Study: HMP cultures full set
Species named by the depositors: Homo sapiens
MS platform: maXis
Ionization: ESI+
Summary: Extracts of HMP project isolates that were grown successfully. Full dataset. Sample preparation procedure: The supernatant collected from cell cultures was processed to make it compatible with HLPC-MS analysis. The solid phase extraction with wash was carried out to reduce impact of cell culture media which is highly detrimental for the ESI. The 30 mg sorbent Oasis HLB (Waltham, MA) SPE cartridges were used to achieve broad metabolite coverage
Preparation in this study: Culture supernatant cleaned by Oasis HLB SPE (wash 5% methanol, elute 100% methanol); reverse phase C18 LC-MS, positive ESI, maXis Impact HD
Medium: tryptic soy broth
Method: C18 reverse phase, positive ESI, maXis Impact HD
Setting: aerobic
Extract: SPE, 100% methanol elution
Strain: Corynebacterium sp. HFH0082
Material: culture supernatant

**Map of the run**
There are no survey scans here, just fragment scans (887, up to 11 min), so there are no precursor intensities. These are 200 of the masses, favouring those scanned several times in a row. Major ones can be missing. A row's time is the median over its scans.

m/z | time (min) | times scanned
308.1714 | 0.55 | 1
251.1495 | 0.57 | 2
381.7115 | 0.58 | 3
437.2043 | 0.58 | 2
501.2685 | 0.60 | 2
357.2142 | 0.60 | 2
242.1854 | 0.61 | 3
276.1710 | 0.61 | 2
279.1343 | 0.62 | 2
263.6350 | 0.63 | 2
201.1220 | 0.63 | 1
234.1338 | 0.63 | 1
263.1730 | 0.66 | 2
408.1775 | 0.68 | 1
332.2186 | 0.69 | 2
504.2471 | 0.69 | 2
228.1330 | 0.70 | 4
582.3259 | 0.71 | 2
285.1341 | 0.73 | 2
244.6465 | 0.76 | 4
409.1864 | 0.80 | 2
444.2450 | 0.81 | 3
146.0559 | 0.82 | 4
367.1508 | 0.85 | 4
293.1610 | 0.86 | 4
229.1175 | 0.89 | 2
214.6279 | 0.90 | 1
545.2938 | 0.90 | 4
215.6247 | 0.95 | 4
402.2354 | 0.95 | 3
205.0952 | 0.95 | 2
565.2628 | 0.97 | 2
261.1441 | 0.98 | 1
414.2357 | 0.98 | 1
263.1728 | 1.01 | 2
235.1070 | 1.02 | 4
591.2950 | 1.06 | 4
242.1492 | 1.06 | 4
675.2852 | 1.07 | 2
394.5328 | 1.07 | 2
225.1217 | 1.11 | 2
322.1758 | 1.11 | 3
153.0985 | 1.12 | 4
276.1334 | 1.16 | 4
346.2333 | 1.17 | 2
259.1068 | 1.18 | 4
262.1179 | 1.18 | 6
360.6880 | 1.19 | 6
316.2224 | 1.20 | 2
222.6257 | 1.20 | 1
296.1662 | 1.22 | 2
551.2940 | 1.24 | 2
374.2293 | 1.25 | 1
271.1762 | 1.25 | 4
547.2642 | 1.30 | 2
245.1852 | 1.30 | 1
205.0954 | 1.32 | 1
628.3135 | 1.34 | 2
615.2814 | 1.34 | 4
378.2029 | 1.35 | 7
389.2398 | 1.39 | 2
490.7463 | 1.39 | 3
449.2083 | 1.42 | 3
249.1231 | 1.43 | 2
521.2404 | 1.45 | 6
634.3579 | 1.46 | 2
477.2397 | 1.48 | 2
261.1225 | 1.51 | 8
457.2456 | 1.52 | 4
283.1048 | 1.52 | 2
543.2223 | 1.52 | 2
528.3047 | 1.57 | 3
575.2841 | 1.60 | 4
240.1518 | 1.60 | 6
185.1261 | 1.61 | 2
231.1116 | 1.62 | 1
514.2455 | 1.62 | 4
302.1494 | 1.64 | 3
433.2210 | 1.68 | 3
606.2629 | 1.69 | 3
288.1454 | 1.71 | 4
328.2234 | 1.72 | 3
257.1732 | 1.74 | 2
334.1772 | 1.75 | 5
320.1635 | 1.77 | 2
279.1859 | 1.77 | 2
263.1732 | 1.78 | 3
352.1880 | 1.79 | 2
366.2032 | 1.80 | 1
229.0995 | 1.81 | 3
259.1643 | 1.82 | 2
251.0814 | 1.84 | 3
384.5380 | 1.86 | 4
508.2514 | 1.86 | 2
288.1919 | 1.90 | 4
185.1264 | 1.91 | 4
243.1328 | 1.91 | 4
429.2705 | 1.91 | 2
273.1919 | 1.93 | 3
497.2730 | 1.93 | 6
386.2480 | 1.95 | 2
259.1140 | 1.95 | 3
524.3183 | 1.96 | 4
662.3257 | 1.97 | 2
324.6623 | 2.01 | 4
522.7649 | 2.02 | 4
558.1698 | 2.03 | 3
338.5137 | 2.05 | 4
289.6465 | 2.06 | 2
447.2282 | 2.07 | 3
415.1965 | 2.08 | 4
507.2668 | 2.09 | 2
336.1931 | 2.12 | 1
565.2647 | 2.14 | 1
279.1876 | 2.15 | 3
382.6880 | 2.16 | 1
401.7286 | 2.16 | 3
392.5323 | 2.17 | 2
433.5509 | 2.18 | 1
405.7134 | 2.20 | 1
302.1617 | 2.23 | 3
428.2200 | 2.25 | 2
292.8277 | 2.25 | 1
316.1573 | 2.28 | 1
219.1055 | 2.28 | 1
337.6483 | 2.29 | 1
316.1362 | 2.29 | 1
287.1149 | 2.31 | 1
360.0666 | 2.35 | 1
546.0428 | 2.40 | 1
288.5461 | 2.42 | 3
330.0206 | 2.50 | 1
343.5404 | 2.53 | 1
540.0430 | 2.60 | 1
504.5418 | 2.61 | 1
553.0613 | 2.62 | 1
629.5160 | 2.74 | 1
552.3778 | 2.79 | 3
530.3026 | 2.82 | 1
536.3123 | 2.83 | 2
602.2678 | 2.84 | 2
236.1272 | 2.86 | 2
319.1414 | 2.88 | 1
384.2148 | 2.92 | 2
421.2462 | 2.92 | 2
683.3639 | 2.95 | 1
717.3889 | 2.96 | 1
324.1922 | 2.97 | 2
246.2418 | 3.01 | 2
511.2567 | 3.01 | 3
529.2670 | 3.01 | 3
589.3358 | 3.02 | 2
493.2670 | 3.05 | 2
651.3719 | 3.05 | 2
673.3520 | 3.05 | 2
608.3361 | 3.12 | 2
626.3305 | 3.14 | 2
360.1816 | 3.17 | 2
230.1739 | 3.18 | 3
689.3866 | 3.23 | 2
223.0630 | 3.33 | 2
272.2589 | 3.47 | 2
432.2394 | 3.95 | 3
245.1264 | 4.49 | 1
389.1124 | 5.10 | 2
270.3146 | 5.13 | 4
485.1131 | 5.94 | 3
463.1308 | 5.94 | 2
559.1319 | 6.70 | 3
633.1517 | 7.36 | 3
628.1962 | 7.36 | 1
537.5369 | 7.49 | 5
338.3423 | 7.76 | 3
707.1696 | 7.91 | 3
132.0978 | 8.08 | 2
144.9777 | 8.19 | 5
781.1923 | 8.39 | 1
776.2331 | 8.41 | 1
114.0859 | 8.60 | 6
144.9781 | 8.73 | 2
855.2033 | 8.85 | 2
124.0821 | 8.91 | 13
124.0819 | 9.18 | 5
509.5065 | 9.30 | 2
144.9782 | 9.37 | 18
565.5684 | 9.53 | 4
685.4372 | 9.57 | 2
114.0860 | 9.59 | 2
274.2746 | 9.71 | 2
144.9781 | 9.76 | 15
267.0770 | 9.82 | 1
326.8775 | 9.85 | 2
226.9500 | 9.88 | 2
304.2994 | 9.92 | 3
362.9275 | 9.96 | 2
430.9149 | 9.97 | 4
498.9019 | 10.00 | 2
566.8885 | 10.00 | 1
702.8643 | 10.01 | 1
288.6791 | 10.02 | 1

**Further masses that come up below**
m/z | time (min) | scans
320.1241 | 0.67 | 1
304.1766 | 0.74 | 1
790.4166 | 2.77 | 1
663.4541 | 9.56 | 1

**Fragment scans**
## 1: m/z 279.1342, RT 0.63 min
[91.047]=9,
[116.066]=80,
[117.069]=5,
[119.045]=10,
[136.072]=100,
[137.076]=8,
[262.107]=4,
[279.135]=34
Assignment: Neutral formula C14H18N2O4 ([M+H]+); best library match tyrosyl-proline, SMILES NC(Cc1ccc(O)cc1)C(=O)N1CCCC1C(=O)O.
Assigned peaks:
  119.045: C3H7N2O3+ loss of C11H12O
  262.107: C14H16NO4+ loss of NH3
  279.135: C14H19N2O4+ precursor

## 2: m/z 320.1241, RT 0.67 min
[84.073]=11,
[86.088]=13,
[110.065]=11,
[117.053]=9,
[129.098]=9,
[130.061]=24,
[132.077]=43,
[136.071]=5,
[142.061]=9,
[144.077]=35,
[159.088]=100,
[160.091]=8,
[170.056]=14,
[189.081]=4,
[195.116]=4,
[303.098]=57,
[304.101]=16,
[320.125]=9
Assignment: Tentatively Tryptophyl-Aspartate, NC(Cc1c[nH]c2ccccc12)C(=O)NC(CC(=O)O)C(=O)O or a related isomer (C15H17N3O5, [M+H]+). Class: Carboxylic acids and derivatives.
Assigned peaks:
  130.061: C4H8N3O2+ loss of C11H10O3
  132.077: C4H10N3O2+ loss of C11H8O3
  136.071: C3H10N3O3+ loss of C12H8O2
  142.061: C5H8N3O2+ loss of C10H10O3
  144.077: C5H10N3O2+ loss of C10H8O3
  170.056: C6H8N3O3+ loss of C9H10O2
  303.098: C15H15N2O5+ loss of NH3
  320.125: C15H18N3O5+ precursor

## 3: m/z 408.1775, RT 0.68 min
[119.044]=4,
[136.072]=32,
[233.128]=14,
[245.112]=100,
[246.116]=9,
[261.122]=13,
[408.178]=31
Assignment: [M+H]+ of C19H25N3O7; probably Tyr-Pro-Glu, NC(Cc1ccc(O)cc1)C(=O)N1CCCC1C(=O)NC(CCC(=O)O)C(=O)O or a near isomer. Class: Polypeptides.
Assigned peaks:
  119.044: C3H7N2O3+
  136.072: C3H10N3O3+
  233.128: C13H17N2O2+ loss of C6H9NO5
  245.112: C10H17N2O5+ loss of C9H9NO2
  261.122: C14H17N2O3+ loss of C5H9NO4
  408.178: C19H26N3O7+ precursor

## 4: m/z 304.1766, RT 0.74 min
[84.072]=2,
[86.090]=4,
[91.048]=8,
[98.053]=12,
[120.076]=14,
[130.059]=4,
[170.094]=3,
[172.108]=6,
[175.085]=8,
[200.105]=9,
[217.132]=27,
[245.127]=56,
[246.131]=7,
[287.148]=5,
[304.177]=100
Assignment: [M+H]+ of C15H21N5O2; probably N=C(N)NCCCC1NC(=O)C(Cc2ccccc2)NC1=O or a near isomer.
Assigned peaks:
  120.076: C3H10N3O2+ loss of C12H12N2
  172.108: C7H14N3O2+ loss of C8H8N2
  175.085: C8H9N5+•
  200.105: C11H12N4+•
  217.132: C13H17N2O+ loss of C2H5N3O
  245.127: C14H17N2O2+ loss of CH5N3
  287.148: C15H19N4O2+ loss of NH3
  304.177: C15H22N5O2+ precursor

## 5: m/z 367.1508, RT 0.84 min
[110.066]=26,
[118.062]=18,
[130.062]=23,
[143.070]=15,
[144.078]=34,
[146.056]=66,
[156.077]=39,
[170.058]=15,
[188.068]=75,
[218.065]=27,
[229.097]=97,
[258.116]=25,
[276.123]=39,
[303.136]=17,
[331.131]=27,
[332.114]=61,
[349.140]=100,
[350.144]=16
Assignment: [M+H]+ of C17H22N2O7; probably 1-beta-D-Glucopyranosyl-L-tryptophan, NC(Cc1cn(C2OC(CO)C(O)C(O)C2O)c2ccccc12)C(=O)O or a near isomer.
Assigned peaks:
  143.070: C7H11O3+
  170.058: C11H8NO+ loss of C6H15NO6
  218.065: C8H12NO6+ loss of C9H11NO
  229.097: C13H13N2O2+ loss of C4H10O5
  276.123: C15H18NO4+ loss of C2H5NO3
  332.114: C17H18NO6+ loss of H2O + NH3
  349.140: C17H21N2O6+ loss of H2O

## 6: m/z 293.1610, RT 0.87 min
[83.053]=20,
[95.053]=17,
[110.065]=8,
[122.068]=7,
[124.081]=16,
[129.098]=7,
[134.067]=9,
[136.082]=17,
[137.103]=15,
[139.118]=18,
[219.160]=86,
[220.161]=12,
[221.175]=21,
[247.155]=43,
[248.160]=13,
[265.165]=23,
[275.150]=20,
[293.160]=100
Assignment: C14H21N4O3+; most likely C14H20N4O3 as [M+H]+. No structure assigned. A better scan would help confirm this.
Assigned peaks:
  219.160: C12H19N4+ loss of C2H2O3
  221.175: C12H21N4+ loss of C2O3
  247.155: C13H19N4O+ loss of CH2O2
  265.165: C13H21N4O2+ loss of CO
  275.150: C14H19N4O2+ loss of H2O

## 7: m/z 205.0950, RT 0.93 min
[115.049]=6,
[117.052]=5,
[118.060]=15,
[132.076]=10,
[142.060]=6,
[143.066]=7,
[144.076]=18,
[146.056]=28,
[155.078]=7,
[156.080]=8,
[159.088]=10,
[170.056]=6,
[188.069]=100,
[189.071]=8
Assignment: Tryptophan, NC(Cc1c[nH]c2ccccc12)C(=O)O; C11H12N2O2, [M+H]+. No standard was run. Class: Indoles and derivatives.
Assigned peaks:
  115.049: C4H7N2O2+ loss of C7H6
  188.069: C11H10NO2+ loss of NH3
Chance of each structure for C11H12N2O2 [M+H]+:
  Tryptophan, NC(Cc1c[nH]c2ccccc12)C(=O)O 0.92
  not listed 0.08

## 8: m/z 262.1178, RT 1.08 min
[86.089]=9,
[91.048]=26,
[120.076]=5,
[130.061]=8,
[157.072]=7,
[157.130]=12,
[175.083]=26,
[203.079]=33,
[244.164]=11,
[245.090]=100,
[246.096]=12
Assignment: C13H16N3O3+; most likely C13H15N3O3 as [M+H]+. No structure assigned. Some main peaks are unassigned, so the spectrum may be mixed.

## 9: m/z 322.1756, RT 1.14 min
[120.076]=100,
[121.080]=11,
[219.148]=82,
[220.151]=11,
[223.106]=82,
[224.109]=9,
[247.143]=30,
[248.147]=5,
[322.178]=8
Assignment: [M+H]+ of C16H23N3O4; probably Val-Phe-Gly, CC(C)C(N)C(=O)NC(Cc1ccccc1)C(=O)NCC(=O)O or a near isomer. Class: Polypeptides.
Assigned peaks:
  120.076: C3H10N3O2+
  219.148: C13H19N2O+ loss of C3H5NO3
  223.106: C11H15N2O3+ loss of C5H9NO
  247.143: C14H19N2O2+ loss of C2H5NO2
  322.178: C16H24N3O4+ precursor

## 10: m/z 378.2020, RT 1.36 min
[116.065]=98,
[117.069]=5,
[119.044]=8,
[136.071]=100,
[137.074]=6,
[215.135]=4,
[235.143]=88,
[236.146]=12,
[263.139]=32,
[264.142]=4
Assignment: C19H28N3O5+; most likely C19H27N3O5 as [M+H]+. No structure assigned. Class: Carboxylic acids and derivatives.
Assigned peaks:
  119.044: C3H7N2O3+
  136.071: C3H10N3O3+
  235.143: C13H19N2O2+ loss of C6H9NO3
  263.139: C14H19N2O3+ loss of C5H9NO2
Chance of each structure for C19H27N3O5 [M+H]+:
  Tyr-Val-Pro, CC(C)C(NC(=O)C(N)Cc1ccc(O)cc1)C(=O)N1CCCC1C(=O)O 0.15
  Val-Tyr-Pro, CC(C)C(N)C(=O)NC(Cc1ccc(O)cc1)C(=O)N1CCCC1C(=O)O 0.07
  not listed 0.78

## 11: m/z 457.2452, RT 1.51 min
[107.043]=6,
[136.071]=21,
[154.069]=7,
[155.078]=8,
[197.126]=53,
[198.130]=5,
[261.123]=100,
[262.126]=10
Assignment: Tentatively Mabetailiamide, CC(C)C1NC(=O)C2CCCN2C(=O)C(Cc2ccc(O)cc2)NC(=O)C2CCCN2C1=O or a related isomer (C24H32N4O5, [M+H]+). Class: Carboxylic acids and derivatives.
Assigned peaks:
  136.071: C3H10N3O3+
  197.126: C10H17N2O2+
  261.123: C14H17N2O3+ loss of C10H16N2O2

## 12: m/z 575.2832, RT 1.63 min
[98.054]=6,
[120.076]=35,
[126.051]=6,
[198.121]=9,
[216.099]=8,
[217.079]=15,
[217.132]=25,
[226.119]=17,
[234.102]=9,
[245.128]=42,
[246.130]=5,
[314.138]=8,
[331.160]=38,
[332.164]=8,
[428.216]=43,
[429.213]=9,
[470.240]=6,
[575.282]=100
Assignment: [M+H]+ of C27H38N6O8; probably NC(=O)CCC(NC(=O)C1CCCN1C(=O)C1CCCN1C(=O)C(N)Cc1ccccc1)C(=O)NC(CO)C(=O)O or a near isomer.
Assigned peaks:
  120.076: C3H10N3O2+
  198.121: C7H14N6O+•
  226.119: C10H16N3O3+
  234.102: C15H12N3+
  245.128: C14H17N2O2+
  331.160: C13H23N4O6+
  429.213: C22H29N4O5+ loss of C5H10N2O3
  470.240: C24H32N5O5+ loss of C3H7NO3
  575.282: C27H39N6O8+ precursor

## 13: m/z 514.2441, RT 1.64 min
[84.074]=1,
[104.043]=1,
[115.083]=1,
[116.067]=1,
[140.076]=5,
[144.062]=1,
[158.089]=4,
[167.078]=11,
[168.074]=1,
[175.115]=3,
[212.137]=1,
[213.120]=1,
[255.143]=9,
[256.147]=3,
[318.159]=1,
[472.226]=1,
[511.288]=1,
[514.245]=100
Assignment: C21H36N7O6S+; most likely C21H35N7O6S as [M+H]+. No structure assigned. A better scan would help confirm this.
Assigned peaks:
  175.115: C9H19OS+
  213.120: C5H17N4O5+
  514.245: C21H36N7O6S+ precursor

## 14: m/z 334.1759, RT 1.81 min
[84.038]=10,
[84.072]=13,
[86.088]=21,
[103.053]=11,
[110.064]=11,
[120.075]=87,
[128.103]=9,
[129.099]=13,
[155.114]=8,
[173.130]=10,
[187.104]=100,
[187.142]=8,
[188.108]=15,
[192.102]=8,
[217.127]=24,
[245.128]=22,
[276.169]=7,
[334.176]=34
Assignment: C17H24N3O4+; most likely C17H23N3O4 as [M+H]+. No structure assigned.

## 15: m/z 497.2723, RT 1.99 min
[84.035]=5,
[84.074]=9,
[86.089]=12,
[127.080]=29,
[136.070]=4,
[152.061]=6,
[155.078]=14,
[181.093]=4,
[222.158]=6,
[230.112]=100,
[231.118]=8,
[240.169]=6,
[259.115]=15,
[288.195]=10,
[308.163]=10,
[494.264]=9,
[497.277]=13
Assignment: C22H37N6O7+; most likely C22H36N6O7 as [M+H]+. No structure assigned. Class: Polypeptides. A better scan would help confirm this.
Assigned peaks:
  181.093: C4H13N4O4+
  230.112: C9H16N3O4+
  240.169: C12H22N3O2+
  288.195: C18H26NO2+
Chance of each structure for C22H36N6O7 [M+H]+:
  CCC(C)C(NC(=O)C1CCCN1C(=O)CN)C(=O)N1CCCC1C(=O)NC(CC(N)=O)C(=O)O 0.19
  CCC(C)C(NC(=O)CNC(=O)C1CCCN1)C(=O)N1CCCC1C(=O)NC(CC(N)=O)C(=O)O (in silico) 0.03
  not listed 0.78

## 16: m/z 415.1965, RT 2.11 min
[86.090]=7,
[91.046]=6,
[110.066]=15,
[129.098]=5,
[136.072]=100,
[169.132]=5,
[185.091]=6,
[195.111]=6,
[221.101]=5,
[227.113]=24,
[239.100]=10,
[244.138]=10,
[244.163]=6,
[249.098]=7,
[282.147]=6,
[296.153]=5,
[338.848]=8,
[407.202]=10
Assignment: C21H27N4O5+; most likely C21H26N4O5 as [M+H]+. No structure assigned. A better scan would help confirm this.
Assigned peaks:
  136.072: C3H10N3O3+
  169.132: C9H17N2O+
  185.091: C8H13N2O3+
  195.111: C10H15N2O2+
  227.113: C9H15N4O3+ loss of C12H12O2
  249.098: C11H13N4O3+ loss of C10H14O2
  282.147: C18H20NO2+ loss of C3H7N3O3

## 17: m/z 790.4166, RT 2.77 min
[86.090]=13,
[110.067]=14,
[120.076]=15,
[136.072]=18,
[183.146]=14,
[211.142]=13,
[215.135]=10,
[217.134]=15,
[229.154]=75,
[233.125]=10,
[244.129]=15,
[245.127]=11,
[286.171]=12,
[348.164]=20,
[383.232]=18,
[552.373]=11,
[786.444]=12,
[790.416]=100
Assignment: Tentatively CCC(C)C(NC(=O)C1CCCN1C(=O)CNC(=O)C1CCCN1C(=O)C(Cc1ccccc1)NC(=O)C1CCCN1C(=O)C(N)Cc1ccc(O)cc1)C(=O)O or a related isomer (C41H55N7O9, [M+H]+).
Assigned peaks:
  120.076: C3H10N3O2+
  136.072: C3H10N3O3+
  211.142: C11H19N2O2+
  217.134: C13H17N2O+
  229.154: C11H21N2O3+
  245.127: C14H17N2O2+
  286.171: C8H24N5O6+
  383.232: C23H31N2O3+

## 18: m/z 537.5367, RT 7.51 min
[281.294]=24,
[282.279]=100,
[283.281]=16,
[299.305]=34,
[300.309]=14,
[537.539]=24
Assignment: Tentatively N-[2-(hexadecanoylamino)ethyl]hexadecanamide, CCCCCCCCCCCCCCCC(=O)NCCNC(=O)CCCCCCCCCCCCCCC or a related isomer (C34H68N2O2, [M+H]+).
Assigned peaks:
  281.294: C18H37N2+
  282.279: C18H36NO+
  299.305: C18H39N2O+
  537.539: C34H69N2O2+ precursor

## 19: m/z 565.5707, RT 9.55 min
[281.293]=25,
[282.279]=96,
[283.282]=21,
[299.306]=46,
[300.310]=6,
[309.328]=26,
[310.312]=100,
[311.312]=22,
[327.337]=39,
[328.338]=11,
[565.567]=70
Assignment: [M+H]+ of C36H72N2O2; probably N-[2-(hexadecanoylamino)ethyl]octadecanamide, CCCCCCCCCCCCCCCCCC(=O)NCCNC(=O)CCCCCCCCCCCCCCC or a near isomer. Class: Fatty Acyls.
Assigned peaks:
  281.293: C18H37N2+
  282.279: C18H36NO+
  299.306: C18H39N2O+
  310.312: C20H40NO+
  327.337: C20H43N2O+
  565.567: C36H73N2O2+ precursor

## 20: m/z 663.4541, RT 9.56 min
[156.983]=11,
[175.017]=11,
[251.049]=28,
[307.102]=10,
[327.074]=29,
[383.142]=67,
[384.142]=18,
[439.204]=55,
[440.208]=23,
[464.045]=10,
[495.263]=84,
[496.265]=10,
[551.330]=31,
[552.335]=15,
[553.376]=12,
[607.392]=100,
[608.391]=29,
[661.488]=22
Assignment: Formula C42H63O4P, ion [M+H]+. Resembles Tris(2,4-di-tert-butylphenyl)phosphate (CC(C)(C)c1ccc(OP(=O)(Oc2ccc(C(C)(C)C)cc2C(C)(C)C)Oc2ccc(C(C)(C)C)cc2C(C)(C)C)c(C(C)(C)C)c1) but not peak for peak; possibly an isomer. (Organic phosphoric acids and derivatives).
Assigned peaks:
  383.142: C22H24O4P+
  439.204: C26H32O4P+
  495.263: C30H40O4P+ loss of C12H24
  551.330: C34H48O4P+ loss of C8H16
  607.392: C38H56O4P+ loss of C4H8

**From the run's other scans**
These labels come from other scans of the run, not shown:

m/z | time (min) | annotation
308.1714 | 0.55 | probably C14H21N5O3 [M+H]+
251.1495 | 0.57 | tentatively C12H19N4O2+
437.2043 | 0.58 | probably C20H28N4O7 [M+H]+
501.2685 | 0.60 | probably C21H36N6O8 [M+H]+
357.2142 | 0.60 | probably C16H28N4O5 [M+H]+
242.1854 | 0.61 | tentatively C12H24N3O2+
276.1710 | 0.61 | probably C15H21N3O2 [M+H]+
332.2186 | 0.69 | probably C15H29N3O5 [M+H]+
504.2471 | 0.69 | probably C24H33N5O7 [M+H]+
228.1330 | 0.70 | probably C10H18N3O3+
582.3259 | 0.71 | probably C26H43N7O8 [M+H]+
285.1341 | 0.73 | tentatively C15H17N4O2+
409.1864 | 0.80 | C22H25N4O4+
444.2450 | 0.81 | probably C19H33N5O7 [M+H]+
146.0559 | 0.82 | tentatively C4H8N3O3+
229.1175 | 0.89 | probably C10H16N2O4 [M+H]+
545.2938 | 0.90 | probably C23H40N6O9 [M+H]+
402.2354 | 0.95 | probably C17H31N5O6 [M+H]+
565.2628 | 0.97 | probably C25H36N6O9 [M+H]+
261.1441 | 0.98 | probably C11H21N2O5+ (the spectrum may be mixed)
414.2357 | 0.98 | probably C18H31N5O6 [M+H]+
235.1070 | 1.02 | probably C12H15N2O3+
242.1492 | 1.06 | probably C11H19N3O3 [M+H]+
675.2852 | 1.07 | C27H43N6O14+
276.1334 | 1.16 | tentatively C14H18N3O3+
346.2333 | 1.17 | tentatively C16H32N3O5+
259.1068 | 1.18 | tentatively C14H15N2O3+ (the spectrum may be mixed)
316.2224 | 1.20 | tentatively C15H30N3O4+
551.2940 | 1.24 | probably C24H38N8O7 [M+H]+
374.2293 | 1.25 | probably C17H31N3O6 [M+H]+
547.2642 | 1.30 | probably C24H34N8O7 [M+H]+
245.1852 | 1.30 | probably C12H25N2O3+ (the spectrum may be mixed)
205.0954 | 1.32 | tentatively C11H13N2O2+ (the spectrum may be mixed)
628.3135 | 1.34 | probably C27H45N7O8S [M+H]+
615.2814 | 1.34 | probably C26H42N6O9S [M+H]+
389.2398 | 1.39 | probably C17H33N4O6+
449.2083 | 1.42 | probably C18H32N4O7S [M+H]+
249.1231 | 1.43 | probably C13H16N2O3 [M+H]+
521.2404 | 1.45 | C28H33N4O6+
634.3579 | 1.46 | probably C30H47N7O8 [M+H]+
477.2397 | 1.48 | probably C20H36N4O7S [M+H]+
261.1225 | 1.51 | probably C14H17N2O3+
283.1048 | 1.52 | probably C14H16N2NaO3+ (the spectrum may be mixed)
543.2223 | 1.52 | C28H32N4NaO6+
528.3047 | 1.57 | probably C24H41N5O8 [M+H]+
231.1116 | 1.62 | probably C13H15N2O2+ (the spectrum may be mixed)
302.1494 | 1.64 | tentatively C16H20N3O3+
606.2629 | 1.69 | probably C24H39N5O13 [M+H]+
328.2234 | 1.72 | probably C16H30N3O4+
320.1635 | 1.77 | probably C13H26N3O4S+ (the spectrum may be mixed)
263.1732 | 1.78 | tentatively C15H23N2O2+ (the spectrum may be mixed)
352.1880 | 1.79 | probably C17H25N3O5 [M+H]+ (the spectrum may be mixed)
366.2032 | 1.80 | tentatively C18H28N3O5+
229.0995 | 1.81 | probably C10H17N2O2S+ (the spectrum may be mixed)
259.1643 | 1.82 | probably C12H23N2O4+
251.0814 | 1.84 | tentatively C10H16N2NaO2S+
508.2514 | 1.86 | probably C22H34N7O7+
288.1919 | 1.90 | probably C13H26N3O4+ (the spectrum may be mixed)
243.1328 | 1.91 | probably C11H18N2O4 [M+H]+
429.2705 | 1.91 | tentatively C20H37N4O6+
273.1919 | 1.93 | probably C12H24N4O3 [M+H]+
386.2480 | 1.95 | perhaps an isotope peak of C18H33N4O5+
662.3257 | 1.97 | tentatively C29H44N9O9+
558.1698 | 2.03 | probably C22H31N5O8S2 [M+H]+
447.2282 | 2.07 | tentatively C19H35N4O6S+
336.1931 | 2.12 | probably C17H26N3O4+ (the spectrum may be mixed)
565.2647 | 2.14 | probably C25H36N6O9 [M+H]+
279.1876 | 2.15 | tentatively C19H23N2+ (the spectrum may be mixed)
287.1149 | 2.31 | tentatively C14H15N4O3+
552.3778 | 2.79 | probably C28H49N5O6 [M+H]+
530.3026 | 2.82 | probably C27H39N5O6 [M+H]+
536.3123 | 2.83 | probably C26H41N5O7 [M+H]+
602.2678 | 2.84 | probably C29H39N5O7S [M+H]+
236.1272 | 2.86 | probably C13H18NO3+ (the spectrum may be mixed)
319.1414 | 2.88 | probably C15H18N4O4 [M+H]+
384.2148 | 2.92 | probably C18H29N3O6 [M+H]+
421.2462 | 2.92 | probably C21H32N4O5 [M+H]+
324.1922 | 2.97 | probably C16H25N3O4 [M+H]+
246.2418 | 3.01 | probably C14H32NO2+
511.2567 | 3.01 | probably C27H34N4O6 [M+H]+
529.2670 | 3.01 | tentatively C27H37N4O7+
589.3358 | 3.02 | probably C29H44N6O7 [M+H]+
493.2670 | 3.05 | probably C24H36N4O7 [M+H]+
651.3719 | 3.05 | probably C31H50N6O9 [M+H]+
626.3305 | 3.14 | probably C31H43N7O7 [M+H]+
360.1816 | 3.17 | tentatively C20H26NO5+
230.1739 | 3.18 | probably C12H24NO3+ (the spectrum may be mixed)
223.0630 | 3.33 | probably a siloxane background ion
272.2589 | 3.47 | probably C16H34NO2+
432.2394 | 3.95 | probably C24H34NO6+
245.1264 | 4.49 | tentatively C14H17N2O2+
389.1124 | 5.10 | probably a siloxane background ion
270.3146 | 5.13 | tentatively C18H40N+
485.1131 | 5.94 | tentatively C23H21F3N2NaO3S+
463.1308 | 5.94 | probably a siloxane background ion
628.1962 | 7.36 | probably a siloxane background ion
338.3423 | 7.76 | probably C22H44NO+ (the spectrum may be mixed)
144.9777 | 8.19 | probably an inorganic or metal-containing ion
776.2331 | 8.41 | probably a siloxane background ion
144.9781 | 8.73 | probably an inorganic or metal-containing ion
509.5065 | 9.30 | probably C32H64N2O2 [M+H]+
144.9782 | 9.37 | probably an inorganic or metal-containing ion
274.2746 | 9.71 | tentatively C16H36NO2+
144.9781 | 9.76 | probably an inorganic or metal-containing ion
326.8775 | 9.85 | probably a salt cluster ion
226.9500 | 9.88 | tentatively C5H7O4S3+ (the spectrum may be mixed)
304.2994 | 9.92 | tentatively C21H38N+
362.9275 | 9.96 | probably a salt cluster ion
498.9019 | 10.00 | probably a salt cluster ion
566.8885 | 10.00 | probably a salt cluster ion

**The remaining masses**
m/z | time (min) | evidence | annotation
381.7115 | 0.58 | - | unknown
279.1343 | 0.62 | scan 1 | putatively tyrosyl-proline, C14H18N2O4 [M+H]+
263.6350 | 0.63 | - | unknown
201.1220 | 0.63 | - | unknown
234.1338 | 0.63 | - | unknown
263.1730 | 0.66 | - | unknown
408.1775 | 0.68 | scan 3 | likely Tyr-Pro-Glu or an isomer, C19H25N3O7 [M+H]+
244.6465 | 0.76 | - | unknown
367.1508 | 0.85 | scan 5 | likely 1-beta-D-Glucopyranosyl-L-tryptophan or an isomer, C17H22N2O7 [M+H]+
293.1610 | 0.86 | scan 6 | probably C14H20N4O3 [M+H]+
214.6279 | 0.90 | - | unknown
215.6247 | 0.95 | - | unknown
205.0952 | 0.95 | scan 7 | Tryptophan, C11H12N2O2 [M+H]+
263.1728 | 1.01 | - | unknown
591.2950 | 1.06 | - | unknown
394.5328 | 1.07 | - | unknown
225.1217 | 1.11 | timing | probably [M+H-NH3]+ of the molecule that gives 242.1492 (C11H19N3O3)
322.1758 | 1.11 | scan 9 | likely Val-Phe-Gly or an isomer, C16H23N3O4 [M+H]+
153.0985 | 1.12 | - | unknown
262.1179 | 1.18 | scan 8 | probably C13H15N3O3 [M+H]+ (the spectrum may be mixed)
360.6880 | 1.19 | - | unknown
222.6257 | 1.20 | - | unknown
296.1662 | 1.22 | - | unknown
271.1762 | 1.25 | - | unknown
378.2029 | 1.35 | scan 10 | probably C19H27N3O5 [M+H]+
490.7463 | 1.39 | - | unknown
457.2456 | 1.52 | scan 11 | tentatively Mabetailiamide or an isomer, C24H32N4O5 [M+H]+
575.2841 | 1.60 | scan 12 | likely NC(=O)CCC(NC(=O)C1CCCN1C(=O)C1CCCN1C(=O)C(N)Cc1ccccc1)C(=O)NC(CO)C(=O)O or an isomer, C27H38N6O8 [M+H]+
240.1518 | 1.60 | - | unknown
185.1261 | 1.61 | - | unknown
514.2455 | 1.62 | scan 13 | probably C21H35N7O6S [M+H]+
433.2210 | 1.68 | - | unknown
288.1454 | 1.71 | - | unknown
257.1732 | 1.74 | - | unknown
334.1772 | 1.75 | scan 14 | probably C17H23N3O4 [M+H]+
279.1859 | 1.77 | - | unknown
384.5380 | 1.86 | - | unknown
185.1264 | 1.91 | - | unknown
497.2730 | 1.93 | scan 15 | probably C22H36N6O7 [M+H]+
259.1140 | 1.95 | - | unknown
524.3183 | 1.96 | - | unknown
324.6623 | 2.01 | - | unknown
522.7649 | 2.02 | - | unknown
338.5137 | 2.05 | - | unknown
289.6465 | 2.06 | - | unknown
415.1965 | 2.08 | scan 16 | probably C21H26N4O5 [M+H]+
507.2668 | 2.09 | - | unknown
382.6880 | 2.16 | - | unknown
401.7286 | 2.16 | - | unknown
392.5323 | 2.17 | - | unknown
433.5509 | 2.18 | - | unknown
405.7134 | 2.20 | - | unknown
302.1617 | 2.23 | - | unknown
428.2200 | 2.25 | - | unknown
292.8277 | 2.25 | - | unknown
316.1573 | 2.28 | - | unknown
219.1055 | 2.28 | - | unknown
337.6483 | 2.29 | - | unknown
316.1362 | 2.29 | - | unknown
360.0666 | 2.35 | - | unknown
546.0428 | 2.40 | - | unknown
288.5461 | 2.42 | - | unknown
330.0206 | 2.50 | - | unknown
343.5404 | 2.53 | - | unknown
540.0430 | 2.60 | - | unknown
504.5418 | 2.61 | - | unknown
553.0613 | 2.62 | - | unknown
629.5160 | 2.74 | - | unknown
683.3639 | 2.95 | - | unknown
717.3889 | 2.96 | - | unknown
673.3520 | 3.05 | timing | probably [M+Na]+ of the molecule that gives 651.3719 (C31H50N6O9)
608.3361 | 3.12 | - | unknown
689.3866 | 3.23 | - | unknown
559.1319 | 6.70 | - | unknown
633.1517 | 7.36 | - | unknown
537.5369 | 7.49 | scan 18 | tentatively N-[2-(hexadecanoylamino)ethyl]hexadecanamide or an isomer, C34H68N2O2 [M+H]+, usually a lab contaminant
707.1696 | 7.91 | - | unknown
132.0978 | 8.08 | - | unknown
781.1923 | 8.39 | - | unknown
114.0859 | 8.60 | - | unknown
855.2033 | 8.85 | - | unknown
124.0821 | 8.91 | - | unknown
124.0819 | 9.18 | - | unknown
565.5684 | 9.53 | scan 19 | likely N-[2-(hexadecanoylamino)ethyl]octadecanamide or an isomer, C36H72N2O2 [M+H]+, usually a lab contaminant
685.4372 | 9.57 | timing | probably [M+Na]+ of the molecule that gives 663.4541 (tentatively Tris(2,4-di-tert-butylphenyl)phosphate or an isomer), usually a lab contaminant
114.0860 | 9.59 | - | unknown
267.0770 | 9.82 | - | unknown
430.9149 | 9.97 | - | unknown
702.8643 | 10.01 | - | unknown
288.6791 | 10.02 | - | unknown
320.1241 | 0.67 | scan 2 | tentatively Tryptophyl-Aspartate or an isomer, C15H17N3O5 [M+H]+
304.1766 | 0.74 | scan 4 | likely N=C(N)NCCCC1NC(=O)C(Cc2ccccc2)NC1=O or an isomer, C15H21N5O2 [M+H]+
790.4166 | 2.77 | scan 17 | tentatively CCC(C)C(NC(=O)C1CCCN1C(=O)CNC(=O)C1CCCN1C(=O)C(Cc1ccccc1)NC(=O)C1CCCN1C(=O)C(N)Cc1ccc(O)cc1)C(=O)O or an isomer, C41H55N7O9 [M+H]+
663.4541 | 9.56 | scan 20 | tentatively Tris(2,4-di-tert-butylphenyl)phosphate or an isomer, C42H63O4P [M+H]+, usually a lab contaminant

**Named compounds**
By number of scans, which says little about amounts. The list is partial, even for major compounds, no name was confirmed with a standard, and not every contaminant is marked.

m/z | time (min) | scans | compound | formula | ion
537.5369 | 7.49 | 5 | tentatively N-[2-(hexadecanoylamino)ethyl]hexadecanamide or an isomer, usually a lab contaminant | C34H68N2O2 | [M+H]+
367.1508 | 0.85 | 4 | likely 1-beta-D-Glucopyranosyl-L-tryptophan or an isomer | C17H22N2O7 | [M+H]+
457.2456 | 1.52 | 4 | tentatively Mabetailiamide or an isomer | C24H32N4O5 | [M+H]+
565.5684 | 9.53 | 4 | likely N-[2-(hexadecanoylamino)ethyl]octadecanamide or an isomer, usually a lab contaminant | C36H72N2O2 | [M+H]+
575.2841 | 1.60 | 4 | likely NC(=O)CCC(NC(=O)C1CCCN1C(=O)C1CCCN1C(=O)C(N)Cc1ccccc1)C(=O)NC(CO)C(=O)O or an isomer | C27H38N6O8 | [M+H]+
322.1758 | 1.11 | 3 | likely Val-Phe-Gly or an isomer | C16H23N3O4 | [M+H]+
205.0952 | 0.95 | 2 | Tryptophan | C11H12N2O2 | [M+H]+
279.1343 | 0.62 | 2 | putatively tyrosyl-proline | C14H18N2O4 | [M+H]+
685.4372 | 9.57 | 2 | tentatively Tris(2,4-di-tert-butylphenyl)phosphate or an isomer, usually a lab contaminant | C42H63O4P | probably [M+Na]+
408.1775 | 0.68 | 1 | likely Tyr-Pro-Glu or an isomer | C19H25N3O7 | [M+H]+
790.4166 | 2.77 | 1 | tentatively CCC(C)C(NC(=O)C1CCCN1C(=O)CNC(=O)C1CCCN1C(=O)C(Cc1ccccc1)NC(=O)C1CCCN1C(=O)C(N)Cc1ccc(O)cc1)C(=O)O or an isomer | C41H55N7O9 | [M+H]+
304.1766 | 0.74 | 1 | likely N=C(N)NCCCC1NC(=O)C(Cc2ccccc2)NC1=O or an isomer | C15H21N5O2 | [M+H]+
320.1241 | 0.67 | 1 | tentatively Tryptophyl-Aspartate or an isomer | C15H17N3O5 | [M+H]+